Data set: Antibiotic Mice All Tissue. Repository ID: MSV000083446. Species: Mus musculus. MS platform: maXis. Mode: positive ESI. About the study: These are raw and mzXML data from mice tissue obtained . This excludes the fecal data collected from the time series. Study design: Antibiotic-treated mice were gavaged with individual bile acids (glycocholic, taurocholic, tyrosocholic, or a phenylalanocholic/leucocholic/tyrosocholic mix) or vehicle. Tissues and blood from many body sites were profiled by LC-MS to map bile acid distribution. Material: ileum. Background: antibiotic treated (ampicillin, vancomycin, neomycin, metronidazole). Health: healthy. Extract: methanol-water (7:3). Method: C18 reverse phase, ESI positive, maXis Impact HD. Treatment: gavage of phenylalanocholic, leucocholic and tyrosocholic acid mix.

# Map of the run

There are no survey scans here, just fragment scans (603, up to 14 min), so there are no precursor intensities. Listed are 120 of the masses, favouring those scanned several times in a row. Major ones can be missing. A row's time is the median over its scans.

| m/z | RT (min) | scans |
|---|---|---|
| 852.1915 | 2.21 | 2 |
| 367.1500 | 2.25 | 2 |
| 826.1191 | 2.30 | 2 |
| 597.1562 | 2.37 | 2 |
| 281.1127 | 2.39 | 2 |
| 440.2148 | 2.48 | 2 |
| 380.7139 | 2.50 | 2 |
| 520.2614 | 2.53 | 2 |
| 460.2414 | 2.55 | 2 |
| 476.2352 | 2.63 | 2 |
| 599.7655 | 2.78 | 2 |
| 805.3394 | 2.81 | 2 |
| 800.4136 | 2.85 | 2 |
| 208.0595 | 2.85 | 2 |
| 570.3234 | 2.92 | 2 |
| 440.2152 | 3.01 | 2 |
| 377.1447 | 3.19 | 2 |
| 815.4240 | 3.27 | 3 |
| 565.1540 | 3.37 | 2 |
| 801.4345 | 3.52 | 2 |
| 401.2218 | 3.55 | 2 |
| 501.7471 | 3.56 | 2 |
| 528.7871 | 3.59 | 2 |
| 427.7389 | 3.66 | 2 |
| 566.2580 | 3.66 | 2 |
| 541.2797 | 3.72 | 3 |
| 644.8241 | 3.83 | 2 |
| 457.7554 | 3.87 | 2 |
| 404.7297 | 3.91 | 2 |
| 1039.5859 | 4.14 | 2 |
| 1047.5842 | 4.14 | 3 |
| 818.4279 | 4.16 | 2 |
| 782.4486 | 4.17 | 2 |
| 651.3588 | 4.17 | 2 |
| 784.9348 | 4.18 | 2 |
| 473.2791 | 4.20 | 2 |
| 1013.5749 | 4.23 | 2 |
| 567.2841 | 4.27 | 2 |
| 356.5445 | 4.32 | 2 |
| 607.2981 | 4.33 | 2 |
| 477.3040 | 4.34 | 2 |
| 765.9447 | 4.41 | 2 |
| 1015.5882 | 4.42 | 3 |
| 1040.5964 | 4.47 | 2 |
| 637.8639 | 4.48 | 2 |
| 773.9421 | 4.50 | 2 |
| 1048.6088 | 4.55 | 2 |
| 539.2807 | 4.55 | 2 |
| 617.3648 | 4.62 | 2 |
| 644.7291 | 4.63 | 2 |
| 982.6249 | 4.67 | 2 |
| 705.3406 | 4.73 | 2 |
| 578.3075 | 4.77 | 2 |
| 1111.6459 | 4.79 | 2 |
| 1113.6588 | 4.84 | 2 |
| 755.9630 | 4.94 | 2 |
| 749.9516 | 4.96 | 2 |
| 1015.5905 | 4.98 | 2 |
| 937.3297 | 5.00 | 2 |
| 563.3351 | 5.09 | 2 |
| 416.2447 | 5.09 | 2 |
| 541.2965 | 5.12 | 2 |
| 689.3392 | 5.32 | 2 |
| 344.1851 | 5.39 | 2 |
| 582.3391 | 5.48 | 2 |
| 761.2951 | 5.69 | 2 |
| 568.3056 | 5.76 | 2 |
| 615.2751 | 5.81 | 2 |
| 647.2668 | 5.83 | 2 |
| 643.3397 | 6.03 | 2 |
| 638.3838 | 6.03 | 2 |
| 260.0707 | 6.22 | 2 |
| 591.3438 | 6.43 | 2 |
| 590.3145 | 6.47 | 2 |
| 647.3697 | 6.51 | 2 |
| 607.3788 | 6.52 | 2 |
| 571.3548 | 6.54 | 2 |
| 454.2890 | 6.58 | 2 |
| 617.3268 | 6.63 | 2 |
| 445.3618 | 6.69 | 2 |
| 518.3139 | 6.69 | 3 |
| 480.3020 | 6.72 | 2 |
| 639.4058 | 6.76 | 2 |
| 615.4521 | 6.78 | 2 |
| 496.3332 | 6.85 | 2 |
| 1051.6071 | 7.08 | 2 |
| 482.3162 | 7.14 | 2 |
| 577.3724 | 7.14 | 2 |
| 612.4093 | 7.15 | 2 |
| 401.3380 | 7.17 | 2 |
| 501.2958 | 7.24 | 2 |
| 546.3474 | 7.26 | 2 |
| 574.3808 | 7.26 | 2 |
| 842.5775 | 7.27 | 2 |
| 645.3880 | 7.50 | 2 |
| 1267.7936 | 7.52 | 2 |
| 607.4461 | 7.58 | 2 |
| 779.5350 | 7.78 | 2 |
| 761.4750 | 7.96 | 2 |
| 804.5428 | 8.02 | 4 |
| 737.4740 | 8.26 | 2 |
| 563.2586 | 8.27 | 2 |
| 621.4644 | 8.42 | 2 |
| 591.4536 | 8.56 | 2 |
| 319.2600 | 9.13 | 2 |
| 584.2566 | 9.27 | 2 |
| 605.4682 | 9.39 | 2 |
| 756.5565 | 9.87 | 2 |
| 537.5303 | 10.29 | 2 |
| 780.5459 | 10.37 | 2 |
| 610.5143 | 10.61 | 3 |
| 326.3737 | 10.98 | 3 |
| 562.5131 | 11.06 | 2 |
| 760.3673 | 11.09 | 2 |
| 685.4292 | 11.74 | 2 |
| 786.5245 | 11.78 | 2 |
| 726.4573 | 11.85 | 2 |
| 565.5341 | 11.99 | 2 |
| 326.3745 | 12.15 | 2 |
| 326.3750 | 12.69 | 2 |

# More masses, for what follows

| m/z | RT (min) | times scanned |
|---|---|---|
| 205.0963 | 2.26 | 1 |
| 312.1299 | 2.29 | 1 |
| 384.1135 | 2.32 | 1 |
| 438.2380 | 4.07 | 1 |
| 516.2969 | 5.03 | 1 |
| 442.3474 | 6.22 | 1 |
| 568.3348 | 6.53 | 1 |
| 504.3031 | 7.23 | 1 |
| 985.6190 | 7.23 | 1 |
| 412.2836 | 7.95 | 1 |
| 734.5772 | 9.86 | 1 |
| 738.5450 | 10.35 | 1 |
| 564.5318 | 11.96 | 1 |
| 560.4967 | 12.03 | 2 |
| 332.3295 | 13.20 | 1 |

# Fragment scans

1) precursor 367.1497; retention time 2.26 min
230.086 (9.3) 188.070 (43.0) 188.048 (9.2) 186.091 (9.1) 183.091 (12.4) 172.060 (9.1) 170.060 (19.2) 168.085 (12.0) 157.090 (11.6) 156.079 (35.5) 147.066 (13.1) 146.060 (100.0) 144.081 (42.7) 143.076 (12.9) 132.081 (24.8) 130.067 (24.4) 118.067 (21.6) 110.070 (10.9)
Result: [M+H]+ of C17H22N2O7. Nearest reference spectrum 1-beta-D-Glucopyranosyl-L-tryptophan, NC(Cc1cn(C2OC(CO)C(O)C(O)C2O)c2ccccc12)C(=O)O; the fit is partial, so an isomer is as likely.
Peak formulas, by exact mass:
  132.081: C9H10N+
  144.081: C10H10N+
  146.060: C9H8NO+
  156.079: C11H10N+
  170.060: C11H8NO+
  172.060: C7H10NO4+
  183.091: C12H11N2+
  186.091: C12H12NO+
  188.070: C11H10NO2+

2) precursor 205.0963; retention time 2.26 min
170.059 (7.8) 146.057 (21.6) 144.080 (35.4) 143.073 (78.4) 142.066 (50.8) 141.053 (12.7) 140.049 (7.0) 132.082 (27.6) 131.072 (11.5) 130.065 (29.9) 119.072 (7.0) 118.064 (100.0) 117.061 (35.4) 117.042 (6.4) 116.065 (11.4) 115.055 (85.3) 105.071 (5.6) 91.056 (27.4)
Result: [M+H]+ of Tryptophan (C11H12N2O2); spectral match. NC(Cc1c[nH]c2ccccc12)C(=O)O Regioisomers cannot be ruled out by MS2.
Peak formulas, by exact mass:
  115.055: C9H7+
  118.064: C8H8N+ from *c1c[nH]c2ccccc12
  130.065: C9H8N+ indolylmethyl (quinolinium)
  131.072: C9H9N+•
  132.082: C9H10N+ from *Cc1c[nH]c2ccccc12
  140.049: C10H6N+
  142.066: C10H8N+
  143.073: C10H9N+•
  144.080: C10H10N+
  170.059: C11H8NO+

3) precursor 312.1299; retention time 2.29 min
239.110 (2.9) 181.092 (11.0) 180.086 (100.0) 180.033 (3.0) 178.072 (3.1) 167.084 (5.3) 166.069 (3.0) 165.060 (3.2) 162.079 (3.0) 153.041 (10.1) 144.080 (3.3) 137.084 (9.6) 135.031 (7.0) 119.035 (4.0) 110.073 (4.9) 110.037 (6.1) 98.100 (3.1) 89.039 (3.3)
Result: Level 3: C12H17N5O5 | [M+H]+ | N2,N2-Dimethylguanosine or isomer | O1C(CO)C(O)C(O)C1n1cnc2c(=O)nc(N(C)C)[nH]c21.
Peak formulas, by exact mass:
  135.031: C5H3N4O+
  153.041: C5H5N4O2+

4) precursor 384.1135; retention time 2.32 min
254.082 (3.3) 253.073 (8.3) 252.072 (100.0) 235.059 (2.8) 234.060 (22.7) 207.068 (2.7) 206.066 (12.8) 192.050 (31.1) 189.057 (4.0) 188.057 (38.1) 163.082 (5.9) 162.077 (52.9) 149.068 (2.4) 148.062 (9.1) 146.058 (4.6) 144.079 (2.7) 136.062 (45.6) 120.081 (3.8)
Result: [M+H]+, C14H17N5O8, O=C(O)CC(Nc1ncnc2c1ncn2C1OC(CO)C(O)C1O)C(=O)O, S-N6-succinyladenosine [level 2].
Peak formulas, by exact mass:
  136.062: C5H6N5+ protonated adenine
  148.062: C6H6N5+
  188.057: C8H6N5O+
  252.072: C9H10N5O4+ from *n1cnc2c(NC(CC(=O)O)C(=O)O)ncnc21

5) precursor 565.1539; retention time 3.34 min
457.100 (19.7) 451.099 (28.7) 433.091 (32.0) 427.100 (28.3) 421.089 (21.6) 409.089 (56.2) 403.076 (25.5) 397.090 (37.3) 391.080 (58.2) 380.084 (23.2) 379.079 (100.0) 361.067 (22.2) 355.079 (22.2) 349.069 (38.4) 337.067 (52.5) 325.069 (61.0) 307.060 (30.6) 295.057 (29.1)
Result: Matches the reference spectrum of Isoschaftoside. Formula C26H28O14, ion [M+H]+, structure c1c(-c2ccc(O)cc2)oc2c(C3OC(CO)C(O)C(O)C3O)c(O)c(C3OCC(O)C(O)C3O)c(O)c2c1=O.
Peak formulas, by exact mass:
  295.057: C17H11O5+
  307.060: C18H11O5+
  325.069: C18H13O6+
  355.079: C19H15O7+
  397.090: C21H17O8+
  421.089: C23H17O8+
  427.100: C22H19O9+
  433.091: C24H17O8+
  451.099: C24H19O9+
  457.100: C19H21O13+

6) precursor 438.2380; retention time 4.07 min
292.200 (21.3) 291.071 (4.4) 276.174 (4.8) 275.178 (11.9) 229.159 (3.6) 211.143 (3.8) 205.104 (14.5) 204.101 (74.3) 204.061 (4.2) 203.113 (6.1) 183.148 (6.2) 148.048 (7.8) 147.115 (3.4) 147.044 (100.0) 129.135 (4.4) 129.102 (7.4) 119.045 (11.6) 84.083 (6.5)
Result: Tentative: Dicoumaroyl Spermidine (C25H31N3O4, [M+H]+), O=C(C=Cc1ccc(O)cc1)NCCCCNCCCNC(=O)C=Cc1ccc(O)cc1, or a close isomer.
Peak formulas, by exact mass:
  119.045: C3H7N2O3+
  147.044: C9H7O2+
  204.101: C12H14NO2+
  275.178: C21H23+
  276.174: C20H22N+
  292.200: C16H26N3O2+

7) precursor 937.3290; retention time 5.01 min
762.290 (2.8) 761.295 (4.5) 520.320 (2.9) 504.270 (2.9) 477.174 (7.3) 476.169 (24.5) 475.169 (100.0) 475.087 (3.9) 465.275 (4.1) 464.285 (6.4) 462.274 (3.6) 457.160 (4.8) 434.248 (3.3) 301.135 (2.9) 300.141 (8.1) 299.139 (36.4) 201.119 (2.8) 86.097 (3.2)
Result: [M+H]+ of C45H52N4O18; a weak lead is Bilirubin diglucuronide, C=CC1=C(C)C(=Cc2[nH]c(Cc3[nH]c(C=C4NC(=O)C(C)=C4C=C)c(C)c3CCC(=O)OC3OC(C(=O)O)C(O)C(O)C3O)c(CCC(=O)OC3OC(C(=O)O)C(O)C(O)C3O)c2C)NC1=O or something close to it. (p = 0.52).
Peak formulas, by exact mass:
  299.139: C17H19N2O3+
Structure candidates for C45H52N4O18 [M+H]+, most likely first:
  Bilirubin diglucuronide, C=CC1=C(C)C(=Cc2[nH]c(Cc3[nH]c(C=C4NC(=O)C(C)=C4C=C)c(C)c3CCC(=O)OC3OC(C(=O)O)C(O)C(O)C3O)c(CCC(=O)OC3OC(C(=O)O)C(O)C(O)C3O)c2C)NC1=O (30%)
  C=CC1=C(C)C(OC(=O)C2OC(O)C(O)C(O)C2O)=NC1=Cc1[nH]c(Cc2[nH]c(C=C3N=C(OC(=O)C4OC(O)C(O)C(O)C4O)C(C=C)=C3C)c(C)c2CCC(=O)O)c(CCC(=O)O)c1C (4%)
  not listed (66%)

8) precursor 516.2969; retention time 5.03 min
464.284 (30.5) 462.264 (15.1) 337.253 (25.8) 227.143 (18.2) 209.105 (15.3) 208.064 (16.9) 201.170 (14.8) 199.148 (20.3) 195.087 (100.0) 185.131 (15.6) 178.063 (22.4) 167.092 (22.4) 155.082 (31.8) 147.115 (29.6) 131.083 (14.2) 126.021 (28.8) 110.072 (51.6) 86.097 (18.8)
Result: [M+H]+ of C26H45NO7S; a weak lead is Taurocholic acid, CC(CCC(=O)NCCS(=O)(=O)O)C1CCC2C3C(O)CC4CC(O)CCC4(C)C3CC(O)C12C or something close to it. This scan alone may not settle the call. (p = 0.60).
Peak formulas, by exact mass:
  86.097: C5H12N+
  126.021: C2H8NO3S+
  147.115: C11H15+
  167.092: C6H15O5+
  178.063: C10H10O3+•
  185.131: C14H17+
  195.087: C10H13NO3+•
  199.148: C15H19+
  208.064: C7H14NO4S+
  209.105: C11H15NO3+•
  227.143: C16H19O+
  462.264: C26H40NO4S+

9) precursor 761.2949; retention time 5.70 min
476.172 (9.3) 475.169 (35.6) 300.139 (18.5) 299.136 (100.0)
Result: [M+H]+ of C39H44N4O12; a weak lead is Bilirubin glucuronide, C=CC1=C(C)C(=Cc2[nH]c(Cc3[nH]c(C=C4NC(=O)C(C)=C4C=C)c(C)c3CCC(=O)O)c(CCC(=O)OC3OC(C(=O)O)C(O)C(O)C3O)c2C)NC1=O or something close to it. (p = 0.53).
Peak formulas, by exact mass:
  299.136: C12H19N4O5+
Structure candidates for C39H44N4O12 [M+H]+, most likely first:
  Bilirubin glucuronide, C=CC1=C(C)C(=Cc2[nH]c(Cc3[nH]c(C=C4NC(=O)C(C)=C4C=C)c(C)c3CCC(=O)O)c(CCC(=O)OC3OC(C(=O)O)C(O)C(O)C3O)c2C)NC1=O (23%)
  mono(glucosyluronic acid)bilirubin, C=CC1=C(C)C(=Cc2[nH]c(Cc3[nH]c(C=C4NC(=O)C(C)=C4C=C)c(C)c3CCC(=O)OC3OC(C(=O)O)C(O)C(O)C3O)c(CCC(=O)O)c2C)NC1=O (21%)
  C=CC1=C(C)C(=Cc2[nH]c(Cc3[nH]c(C=C4NC(=O)C(C)=C4C=C)c(C)c3CCC(=O)O)c(CCC(=O)OC3C(O)C(O)OC(C(=O)O)C3O)c2C)NC1=O (3%)
  C=CC1=C(C)C(=Cc2[nH]c(Cc3[nH]c(C=C4NC(=O)C(C)=C4C=C)c(C)c3CCC(=O)O)c(CCC(=O)OC3C(O)OC(C(=O)O)C(O)C3O)c2C)NC1=O (3%)
  not listed (50%)

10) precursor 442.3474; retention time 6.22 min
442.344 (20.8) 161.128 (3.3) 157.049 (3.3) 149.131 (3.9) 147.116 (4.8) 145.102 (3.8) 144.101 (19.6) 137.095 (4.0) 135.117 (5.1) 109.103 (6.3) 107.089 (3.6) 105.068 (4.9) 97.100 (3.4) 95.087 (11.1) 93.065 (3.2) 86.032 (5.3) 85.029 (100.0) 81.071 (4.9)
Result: Probably CAR 18:1;O, C25H47NO5, as [M+H]+. (p = 0.77).
Peak formulas, by exact mass:
  85.029: C4H5O2+
  135.117: C10H15+
  144.101: C7H14NO2+
  147.116: C11H15+

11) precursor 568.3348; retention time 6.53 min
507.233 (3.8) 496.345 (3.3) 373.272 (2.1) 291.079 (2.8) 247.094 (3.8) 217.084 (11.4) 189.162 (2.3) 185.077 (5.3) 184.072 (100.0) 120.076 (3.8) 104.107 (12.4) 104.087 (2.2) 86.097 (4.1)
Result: Probably LPC 22:6, C30H50NO7P, as [M+H]+. (p = 0.79).
Peak formulas, by exact mass:
  86.097: C5H12N+
  104.107: C5H14NO+
  184.072: C5H15NO4P+
  217.084: C6H18O6P+

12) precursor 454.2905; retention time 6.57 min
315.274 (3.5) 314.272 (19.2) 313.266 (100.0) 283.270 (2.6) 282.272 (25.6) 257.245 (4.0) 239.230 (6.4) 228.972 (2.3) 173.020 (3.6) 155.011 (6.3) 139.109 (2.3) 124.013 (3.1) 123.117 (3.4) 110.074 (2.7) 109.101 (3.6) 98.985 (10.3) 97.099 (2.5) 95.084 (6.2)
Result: Probably LPE 16:0, C21H44NO7P, as [M+H]+. (p = 0.81).
Peak formulas, by exact mass:
  155.011: C3H8O5P+
  257.245: C16H33O2+

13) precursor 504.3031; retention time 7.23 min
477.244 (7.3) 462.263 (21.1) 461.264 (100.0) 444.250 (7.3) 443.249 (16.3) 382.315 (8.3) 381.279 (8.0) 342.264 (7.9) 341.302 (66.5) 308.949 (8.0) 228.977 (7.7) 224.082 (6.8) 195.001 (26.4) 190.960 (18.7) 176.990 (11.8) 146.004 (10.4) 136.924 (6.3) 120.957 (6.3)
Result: Probably LPE 18:0, C23H48NO7P, as [M+Na]+. (p = 0.76).
Peak formulas, by exact mass:
  195.001: C3H9NaO6P+
  341.302: C21H41O3+
  342.264: C19H36NO4+
  443.249: C21H41NaO6P+
  461.264: C21H43NaO7P+

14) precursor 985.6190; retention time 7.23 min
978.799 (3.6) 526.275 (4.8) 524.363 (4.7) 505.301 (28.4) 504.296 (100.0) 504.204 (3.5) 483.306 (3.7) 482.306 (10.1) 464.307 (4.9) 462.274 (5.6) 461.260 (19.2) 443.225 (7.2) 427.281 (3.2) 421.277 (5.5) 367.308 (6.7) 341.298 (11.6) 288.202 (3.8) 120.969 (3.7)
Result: Comes out with scan 13, and together they fit one molecule, C23H48NO7P, as [M+Na]+ there and [2M+Na]+ here. A weak lead: LPE 18:0, C23H48NO7P, [2M+Na]+. Another ion of the same compound would help confirm this. (p = 0.65)

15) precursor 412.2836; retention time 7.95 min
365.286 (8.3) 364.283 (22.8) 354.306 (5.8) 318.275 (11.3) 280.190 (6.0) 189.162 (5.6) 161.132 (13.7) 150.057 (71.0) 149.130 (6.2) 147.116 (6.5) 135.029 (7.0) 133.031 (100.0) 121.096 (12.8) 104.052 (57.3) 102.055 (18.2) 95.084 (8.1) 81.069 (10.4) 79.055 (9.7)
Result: A weak lead: FA 18:2 amide of methionine, C23H41NO3S, [M+H]+. (p = 0.59).
Peak formulas, by exact mass:
  79.055: C6H7+
  81.069: C6H9+
  95.084: C7H11+
  102.055: C4H8NO2+
  104.052: C4H10NS+
  133.031: C5H9O2S+
  147.116: C11H15+
  150.057: C5H12NO2S+
  161.132: C12H17+
  189.162: C14H21+
  280.190: C16H26NO3+
  364.283: C22H38NO3+

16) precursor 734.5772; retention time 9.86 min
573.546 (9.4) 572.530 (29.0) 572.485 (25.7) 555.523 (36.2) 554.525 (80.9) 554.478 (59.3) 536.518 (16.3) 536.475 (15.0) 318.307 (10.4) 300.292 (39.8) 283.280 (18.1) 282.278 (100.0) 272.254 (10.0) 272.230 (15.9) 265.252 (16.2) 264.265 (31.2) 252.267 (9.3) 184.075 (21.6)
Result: Probably HexCer 34:0;O4, C40H79NO10, as [M+H]+. (p = 0.76).
Peak formulas, by exact mass:
  184.075: C12H10NO+
  252.267: C17H34N+
  265.252: C18H33O+
  282.278: C18H36NO+
  536.518: C38H66N+
  554.478: C33H64NO5+
  572.485: C33H66NO6+
  573.546: C35H73O5+

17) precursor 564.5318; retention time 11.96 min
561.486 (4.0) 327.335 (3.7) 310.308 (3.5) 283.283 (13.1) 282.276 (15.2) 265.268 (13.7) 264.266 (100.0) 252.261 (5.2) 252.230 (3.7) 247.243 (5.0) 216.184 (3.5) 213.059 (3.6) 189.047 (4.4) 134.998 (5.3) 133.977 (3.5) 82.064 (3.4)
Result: Fragments are those of a ceramide. Mass fits Cer 18:1;O2/18:1, C36H69NO3, as [M+H]+. Double-bond positions are not determined.
Peak formulas, by exact mass:
  247.243: C18H31+
  264.266: C18H34N+

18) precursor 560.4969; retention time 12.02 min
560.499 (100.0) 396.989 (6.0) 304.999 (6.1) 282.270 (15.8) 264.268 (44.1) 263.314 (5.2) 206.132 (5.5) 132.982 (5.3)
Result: Probably Cer 34:1;O2, C34H67NO3, as [M+Na]+. This scan alone may not settle the call. (p = 0.74).
Peak formulas, by exact mass:
  264.268: C18H34N+
  560.499: C34H67NNaO3+ precursor

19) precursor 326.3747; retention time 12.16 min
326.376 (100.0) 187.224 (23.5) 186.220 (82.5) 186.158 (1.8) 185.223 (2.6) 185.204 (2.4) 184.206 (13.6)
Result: [M]+ of C22H48N: Didecyl-dimethylammonium, CCCCCCCCCC[N+](C)(C)CCCCCCCCCC, or an isomer much like it. (p = 0.96).
Peak formulas, by exact mass:
  184.206: C12H26N+
  186.220: C12H28N+
  326.376: C22H48N+ precursor

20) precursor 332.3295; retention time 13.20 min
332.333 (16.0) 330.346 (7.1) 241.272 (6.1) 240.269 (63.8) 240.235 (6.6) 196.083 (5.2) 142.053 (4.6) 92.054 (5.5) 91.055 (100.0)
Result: [M]+ of C23H42N: Benzyl-dimethyl-tetradecylammonium, CCCCCCCCCCCCCC[N+](C)(C)Cc1ccccc1, or an isomer much like it. (p = 0.94).
Peak formulas, by exact mass:
  91.055: C7H7+
  240.269: C16H34N+
  332.333: C23H42N+ precursor
Structure candidates for C23H42N [M]+, most likely first:
  Benzyl-dimethyl-tetradecylammonium, CCCCCCCCCCCCCC[N+](C)(C)Cc1ccccc1 (47%)
  not listed (53%)

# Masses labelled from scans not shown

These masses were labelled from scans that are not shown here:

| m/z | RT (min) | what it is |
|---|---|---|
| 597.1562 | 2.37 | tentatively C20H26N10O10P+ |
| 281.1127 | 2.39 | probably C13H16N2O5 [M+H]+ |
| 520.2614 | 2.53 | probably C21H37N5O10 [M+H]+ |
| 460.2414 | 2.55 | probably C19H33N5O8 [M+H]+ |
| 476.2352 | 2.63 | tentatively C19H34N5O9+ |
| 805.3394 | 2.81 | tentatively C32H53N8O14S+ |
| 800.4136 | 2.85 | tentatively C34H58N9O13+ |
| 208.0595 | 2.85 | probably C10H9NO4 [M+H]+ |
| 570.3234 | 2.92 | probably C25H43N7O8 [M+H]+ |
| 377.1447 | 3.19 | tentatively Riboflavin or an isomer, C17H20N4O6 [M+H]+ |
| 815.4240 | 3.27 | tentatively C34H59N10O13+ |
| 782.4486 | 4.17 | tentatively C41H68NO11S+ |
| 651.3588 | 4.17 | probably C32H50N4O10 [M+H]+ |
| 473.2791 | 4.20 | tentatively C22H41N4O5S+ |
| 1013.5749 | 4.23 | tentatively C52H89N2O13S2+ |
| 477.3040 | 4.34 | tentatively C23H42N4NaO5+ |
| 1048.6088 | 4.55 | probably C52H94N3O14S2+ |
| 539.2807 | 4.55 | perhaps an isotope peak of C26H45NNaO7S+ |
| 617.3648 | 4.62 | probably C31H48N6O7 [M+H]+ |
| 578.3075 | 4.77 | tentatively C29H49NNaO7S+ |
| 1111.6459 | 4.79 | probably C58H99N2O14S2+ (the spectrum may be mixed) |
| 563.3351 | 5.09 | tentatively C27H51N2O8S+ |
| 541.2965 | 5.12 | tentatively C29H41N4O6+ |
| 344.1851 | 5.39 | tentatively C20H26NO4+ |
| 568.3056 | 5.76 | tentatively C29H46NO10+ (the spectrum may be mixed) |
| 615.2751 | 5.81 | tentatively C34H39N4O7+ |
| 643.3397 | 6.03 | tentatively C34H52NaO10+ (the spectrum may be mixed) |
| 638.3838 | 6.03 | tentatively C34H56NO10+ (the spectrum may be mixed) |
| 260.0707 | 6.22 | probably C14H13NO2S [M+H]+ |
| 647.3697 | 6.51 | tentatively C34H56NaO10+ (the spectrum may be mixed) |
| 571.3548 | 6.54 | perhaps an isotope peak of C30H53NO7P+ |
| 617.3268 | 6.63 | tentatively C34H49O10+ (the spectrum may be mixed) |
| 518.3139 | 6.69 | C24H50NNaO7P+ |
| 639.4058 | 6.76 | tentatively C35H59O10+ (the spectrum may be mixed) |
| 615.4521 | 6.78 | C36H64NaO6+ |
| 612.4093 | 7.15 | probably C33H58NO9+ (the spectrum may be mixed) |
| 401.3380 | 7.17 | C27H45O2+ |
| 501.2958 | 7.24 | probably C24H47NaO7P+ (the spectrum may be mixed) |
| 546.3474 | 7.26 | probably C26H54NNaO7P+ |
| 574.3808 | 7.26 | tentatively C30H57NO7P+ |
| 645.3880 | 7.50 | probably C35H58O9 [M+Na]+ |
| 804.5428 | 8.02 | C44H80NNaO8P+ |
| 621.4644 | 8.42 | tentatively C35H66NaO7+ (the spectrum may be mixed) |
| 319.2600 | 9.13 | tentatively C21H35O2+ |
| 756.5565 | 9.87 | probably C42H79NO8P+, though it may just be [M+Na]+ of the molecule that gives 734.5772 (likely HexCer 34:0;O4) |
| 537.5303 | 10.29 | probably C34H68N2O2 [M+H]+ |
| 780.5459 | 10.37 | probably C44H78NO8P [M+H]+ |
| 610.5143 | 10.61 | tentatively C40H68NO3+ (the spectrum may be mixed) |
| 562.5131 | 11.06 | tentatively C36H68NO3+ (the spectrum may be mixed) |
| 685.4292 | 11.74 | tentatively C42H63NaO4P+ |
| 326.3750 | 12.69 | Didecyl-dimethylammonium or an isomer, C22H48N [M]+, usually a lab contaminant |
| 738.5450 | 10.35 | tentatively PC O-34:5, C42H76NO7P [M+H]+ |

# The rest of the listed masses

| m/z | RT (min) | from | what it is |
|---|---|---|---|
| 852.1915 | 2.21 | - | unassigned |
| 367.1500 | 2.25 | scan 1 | tentatively 1-beta-D-Glucopyranosyl-L-tryptophan or an isomer, C17H22N2O7 [M+H]+ |
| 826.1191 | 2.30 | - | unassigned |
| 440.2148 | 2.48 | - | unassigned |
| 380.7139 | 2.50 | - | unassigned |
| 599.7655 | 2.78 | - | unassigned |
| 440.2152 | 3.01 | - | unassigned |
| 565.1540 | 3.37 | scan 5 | putatively Isoschaftoside, C26H28O14 [M+H]+ |
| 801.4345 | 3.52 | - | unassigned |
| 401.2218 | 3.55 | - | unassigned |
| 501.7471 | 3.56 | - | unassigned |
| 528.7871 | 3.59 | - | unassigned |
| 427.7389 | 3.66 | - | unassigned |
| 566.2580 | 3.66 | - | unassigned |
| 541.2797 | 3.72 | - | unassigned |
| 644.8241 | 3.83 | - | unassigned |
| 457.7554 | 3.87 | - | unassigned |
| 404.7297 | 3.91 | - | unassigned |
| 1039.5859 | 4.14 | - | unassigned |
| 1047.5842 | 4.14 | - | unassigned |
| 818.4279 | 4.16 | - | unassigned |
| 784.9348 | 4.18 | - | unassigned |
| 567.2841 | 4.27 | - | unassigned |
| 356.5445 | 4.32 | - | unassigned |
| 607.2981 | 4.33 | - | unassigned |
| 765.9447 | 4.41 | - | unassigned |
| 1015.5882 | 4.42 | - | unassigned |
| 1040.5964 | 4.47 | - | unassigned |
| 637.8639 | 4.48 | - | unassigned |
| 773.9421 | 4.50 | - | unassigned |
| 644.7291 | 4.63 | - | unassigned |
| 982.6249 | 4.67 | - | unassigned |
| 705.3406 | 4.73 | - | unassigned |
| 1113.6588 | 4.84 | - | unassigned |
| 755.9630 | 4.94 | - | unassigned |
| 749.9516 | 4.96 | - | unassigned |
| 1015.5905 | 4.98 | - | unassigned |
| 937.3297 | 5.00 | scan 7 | tentatively Bilirubin diglucuronide or an isomer, C45H52N4O18 [M+H]+ |
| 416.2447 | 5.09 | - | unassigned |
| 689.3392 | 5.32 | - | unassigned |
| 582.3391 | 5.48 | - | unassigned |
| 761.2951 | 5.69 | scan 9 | tentatively Bilirubin glucuronide or an isomer, C39H44N4O12 [M+H]+ |
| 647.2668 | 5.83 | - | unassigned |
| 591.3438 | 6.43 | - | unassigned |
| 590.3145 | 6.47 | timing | probably [M+Na]+ of the molecule that gives 568.3348 (likely LPC 22:6) |
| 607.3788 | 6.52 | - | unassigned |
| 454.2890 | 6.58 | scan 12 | likely LPE 16:0, C21H44NO7P [M+H]+ |
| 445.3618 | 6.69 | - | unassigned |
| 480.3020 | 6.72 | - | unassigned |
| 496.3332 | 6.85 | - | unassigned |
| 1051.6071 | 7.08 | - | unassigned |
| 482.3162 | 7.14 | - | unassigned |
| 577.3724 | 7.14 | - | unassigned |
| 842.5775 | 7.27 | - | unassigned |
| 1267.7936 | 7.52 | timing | probably [2M+Na]+ of the molecule that gives 645.3880 (C35H58O9) |
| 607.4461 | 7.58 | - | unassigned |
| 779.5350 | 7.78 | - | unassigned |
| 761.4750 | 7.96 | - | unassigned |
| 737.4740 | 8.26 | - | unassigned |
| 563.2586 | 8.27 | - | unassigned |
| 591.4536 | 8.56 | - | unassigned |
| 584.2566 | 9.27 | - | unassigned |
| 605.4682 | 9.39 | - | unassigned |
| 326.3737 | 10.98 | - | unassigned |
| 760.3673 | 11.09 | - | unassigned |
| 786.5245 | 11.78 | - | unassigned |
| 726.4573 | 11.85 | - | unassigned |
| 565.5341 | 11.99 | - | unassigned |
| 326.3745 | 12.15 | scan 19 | Didecyl-dimethylammonium or an isomer, C22H48N [M]+, usually a lab contaminant |
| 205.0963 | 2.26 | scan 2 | putatively Tryptophan, C11H12N2O2 [M+H]+ |
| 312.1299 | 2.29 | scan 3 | tentatively N2,N2-Dimethylguanosine or an isomer, C12H17N5O5 [M+H]+ |
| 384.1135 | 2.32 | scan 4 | putatively S-N6-succinyladenosine, C14H17N5O8 [M+H]+ |
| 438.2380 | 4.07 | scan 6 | tentatively Dicoumaroyl Spermidine or an isomer, C25H31N3O4 [M+H]+ |
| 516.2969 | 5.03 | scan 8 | tentatively Taurocholic acid or an isomer, C26H45NO7S [M+H]+ |
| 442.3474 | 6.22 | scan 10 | likely CAR 18:1;O, C25H47NO5 [M+H]+ |
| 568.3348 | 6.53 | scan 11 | likely LPC 22:6, C30H50NO7P [M+H]+ |
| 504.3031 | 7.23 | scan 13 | likely LPE 18:0, C23H48NO7P [M+Na]+ |
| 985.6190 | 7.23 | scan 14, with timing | probably [2M+Na]+ of the molecule that gives 504.3031 (likely LPE 18:0) |
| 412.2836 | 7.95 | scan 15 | tentatively FA 18:2 amide of methionine, C23H41NO3S [M+H]+ |
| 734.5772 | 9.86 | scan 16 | likely HexCer 34:0;O4, C40H79NO10 [M+H]+ |
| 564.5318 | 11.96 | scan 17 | Cer 18:1;O2/18:1, C36H69NO3 [M+H]+ |
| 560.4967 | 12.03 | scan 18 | likely Cer 34:1;O2, C34H67NO3 [M+Na]+ |
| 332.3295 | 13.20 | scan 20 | Benzyl-dimethyl-tetradecylammonium or an isomer, C23H42N [M]+, usually a lab contaminant |

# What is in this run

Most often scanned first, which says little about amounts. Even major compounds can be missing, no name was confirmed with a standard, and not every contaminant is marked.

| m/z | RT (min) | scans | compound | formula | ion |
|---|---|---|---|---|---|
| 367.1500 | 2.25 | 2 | tentatively 1-beta-D-Glucopyranosyl-L-tryptophan or an isomer | C17H22N2O7 | [M+H]+ |
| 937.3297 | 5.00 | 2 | tentatively Bilirubin diglucuronide or an isomer | C45H52N4O18 | [M+H]+ |
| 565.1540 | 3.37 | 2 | putatively Isoschaftoside | C26H28O14 | [M+H]+ |
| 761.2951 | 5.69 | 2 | tentatively Bilirubin glucuronide or an isomer | C39H44N4O12 | [M+H]+ |
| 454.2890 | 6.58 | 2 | likely LPE 16:0 | C21H44NO7P | [M+H]+ |
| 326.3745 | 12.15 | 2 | Didecyl-dimethylammonium or an isomer, usually a lab contaminant | C22H48N | [M]+ |
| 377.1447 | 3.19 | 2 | tentatively Riboflavin or an isomer | C17H20N4O6 | [M+H]+ |
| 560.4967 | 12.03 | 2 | likely Cer 34:1;O2 | C34H67NO3 | [M+Na]+ |
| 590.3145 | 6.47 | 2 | likely LPC 22:6 | C30H50NO7P | probably [M+Na]+ |
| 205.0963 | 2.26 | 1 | putatively Tryptophan | C11H12N2O2 | [M+H]+ |
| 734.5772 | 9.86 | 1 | likely HexCer 34:0;O4 | C40H79NO10 | [M+H]+ |
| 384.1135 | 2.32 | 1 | putatively S-N6-succinyladenosine | C14H17N5O8 | [M+H]+ |
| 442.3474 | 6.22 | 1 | likely CAR 18:1;O | C25H47NO5 | [M+H]+ |
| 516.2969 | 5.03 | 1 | tentatively Taurocholic acid or an isomer | C26H45NO7S | [M+H]+ |
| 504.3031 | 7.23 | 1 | likely LPE 18:0 | C23H48NO7P | [M+Na]+ |
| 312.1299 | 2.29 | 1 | tentatively N2,N2-Dimethylguanosine or an isomer | C12H17N5O5 | [M+H]+ |
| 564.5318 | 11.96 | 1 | Cer 18:1;O2/18:1 | C36H69NO3 | [M+H]+ |
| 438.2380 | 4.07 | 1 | tentatively Dicoumaroyl Spermidine or an isomer | C25H31N3O4 | [M+H]+ |
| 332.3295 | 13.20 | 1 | Benzyl-dimethyl-tetradecylammonium or an isomer, usually a lab contaminant | C23H42N | [M]+ |
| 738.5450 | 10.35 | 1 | tentatively PC O-34:5 | C42H76NO7P | [M+H]+ |
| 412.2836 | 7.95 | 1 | tentatively FA 18:2 amide of methionine | C23H41NO3S | [M+H]+ |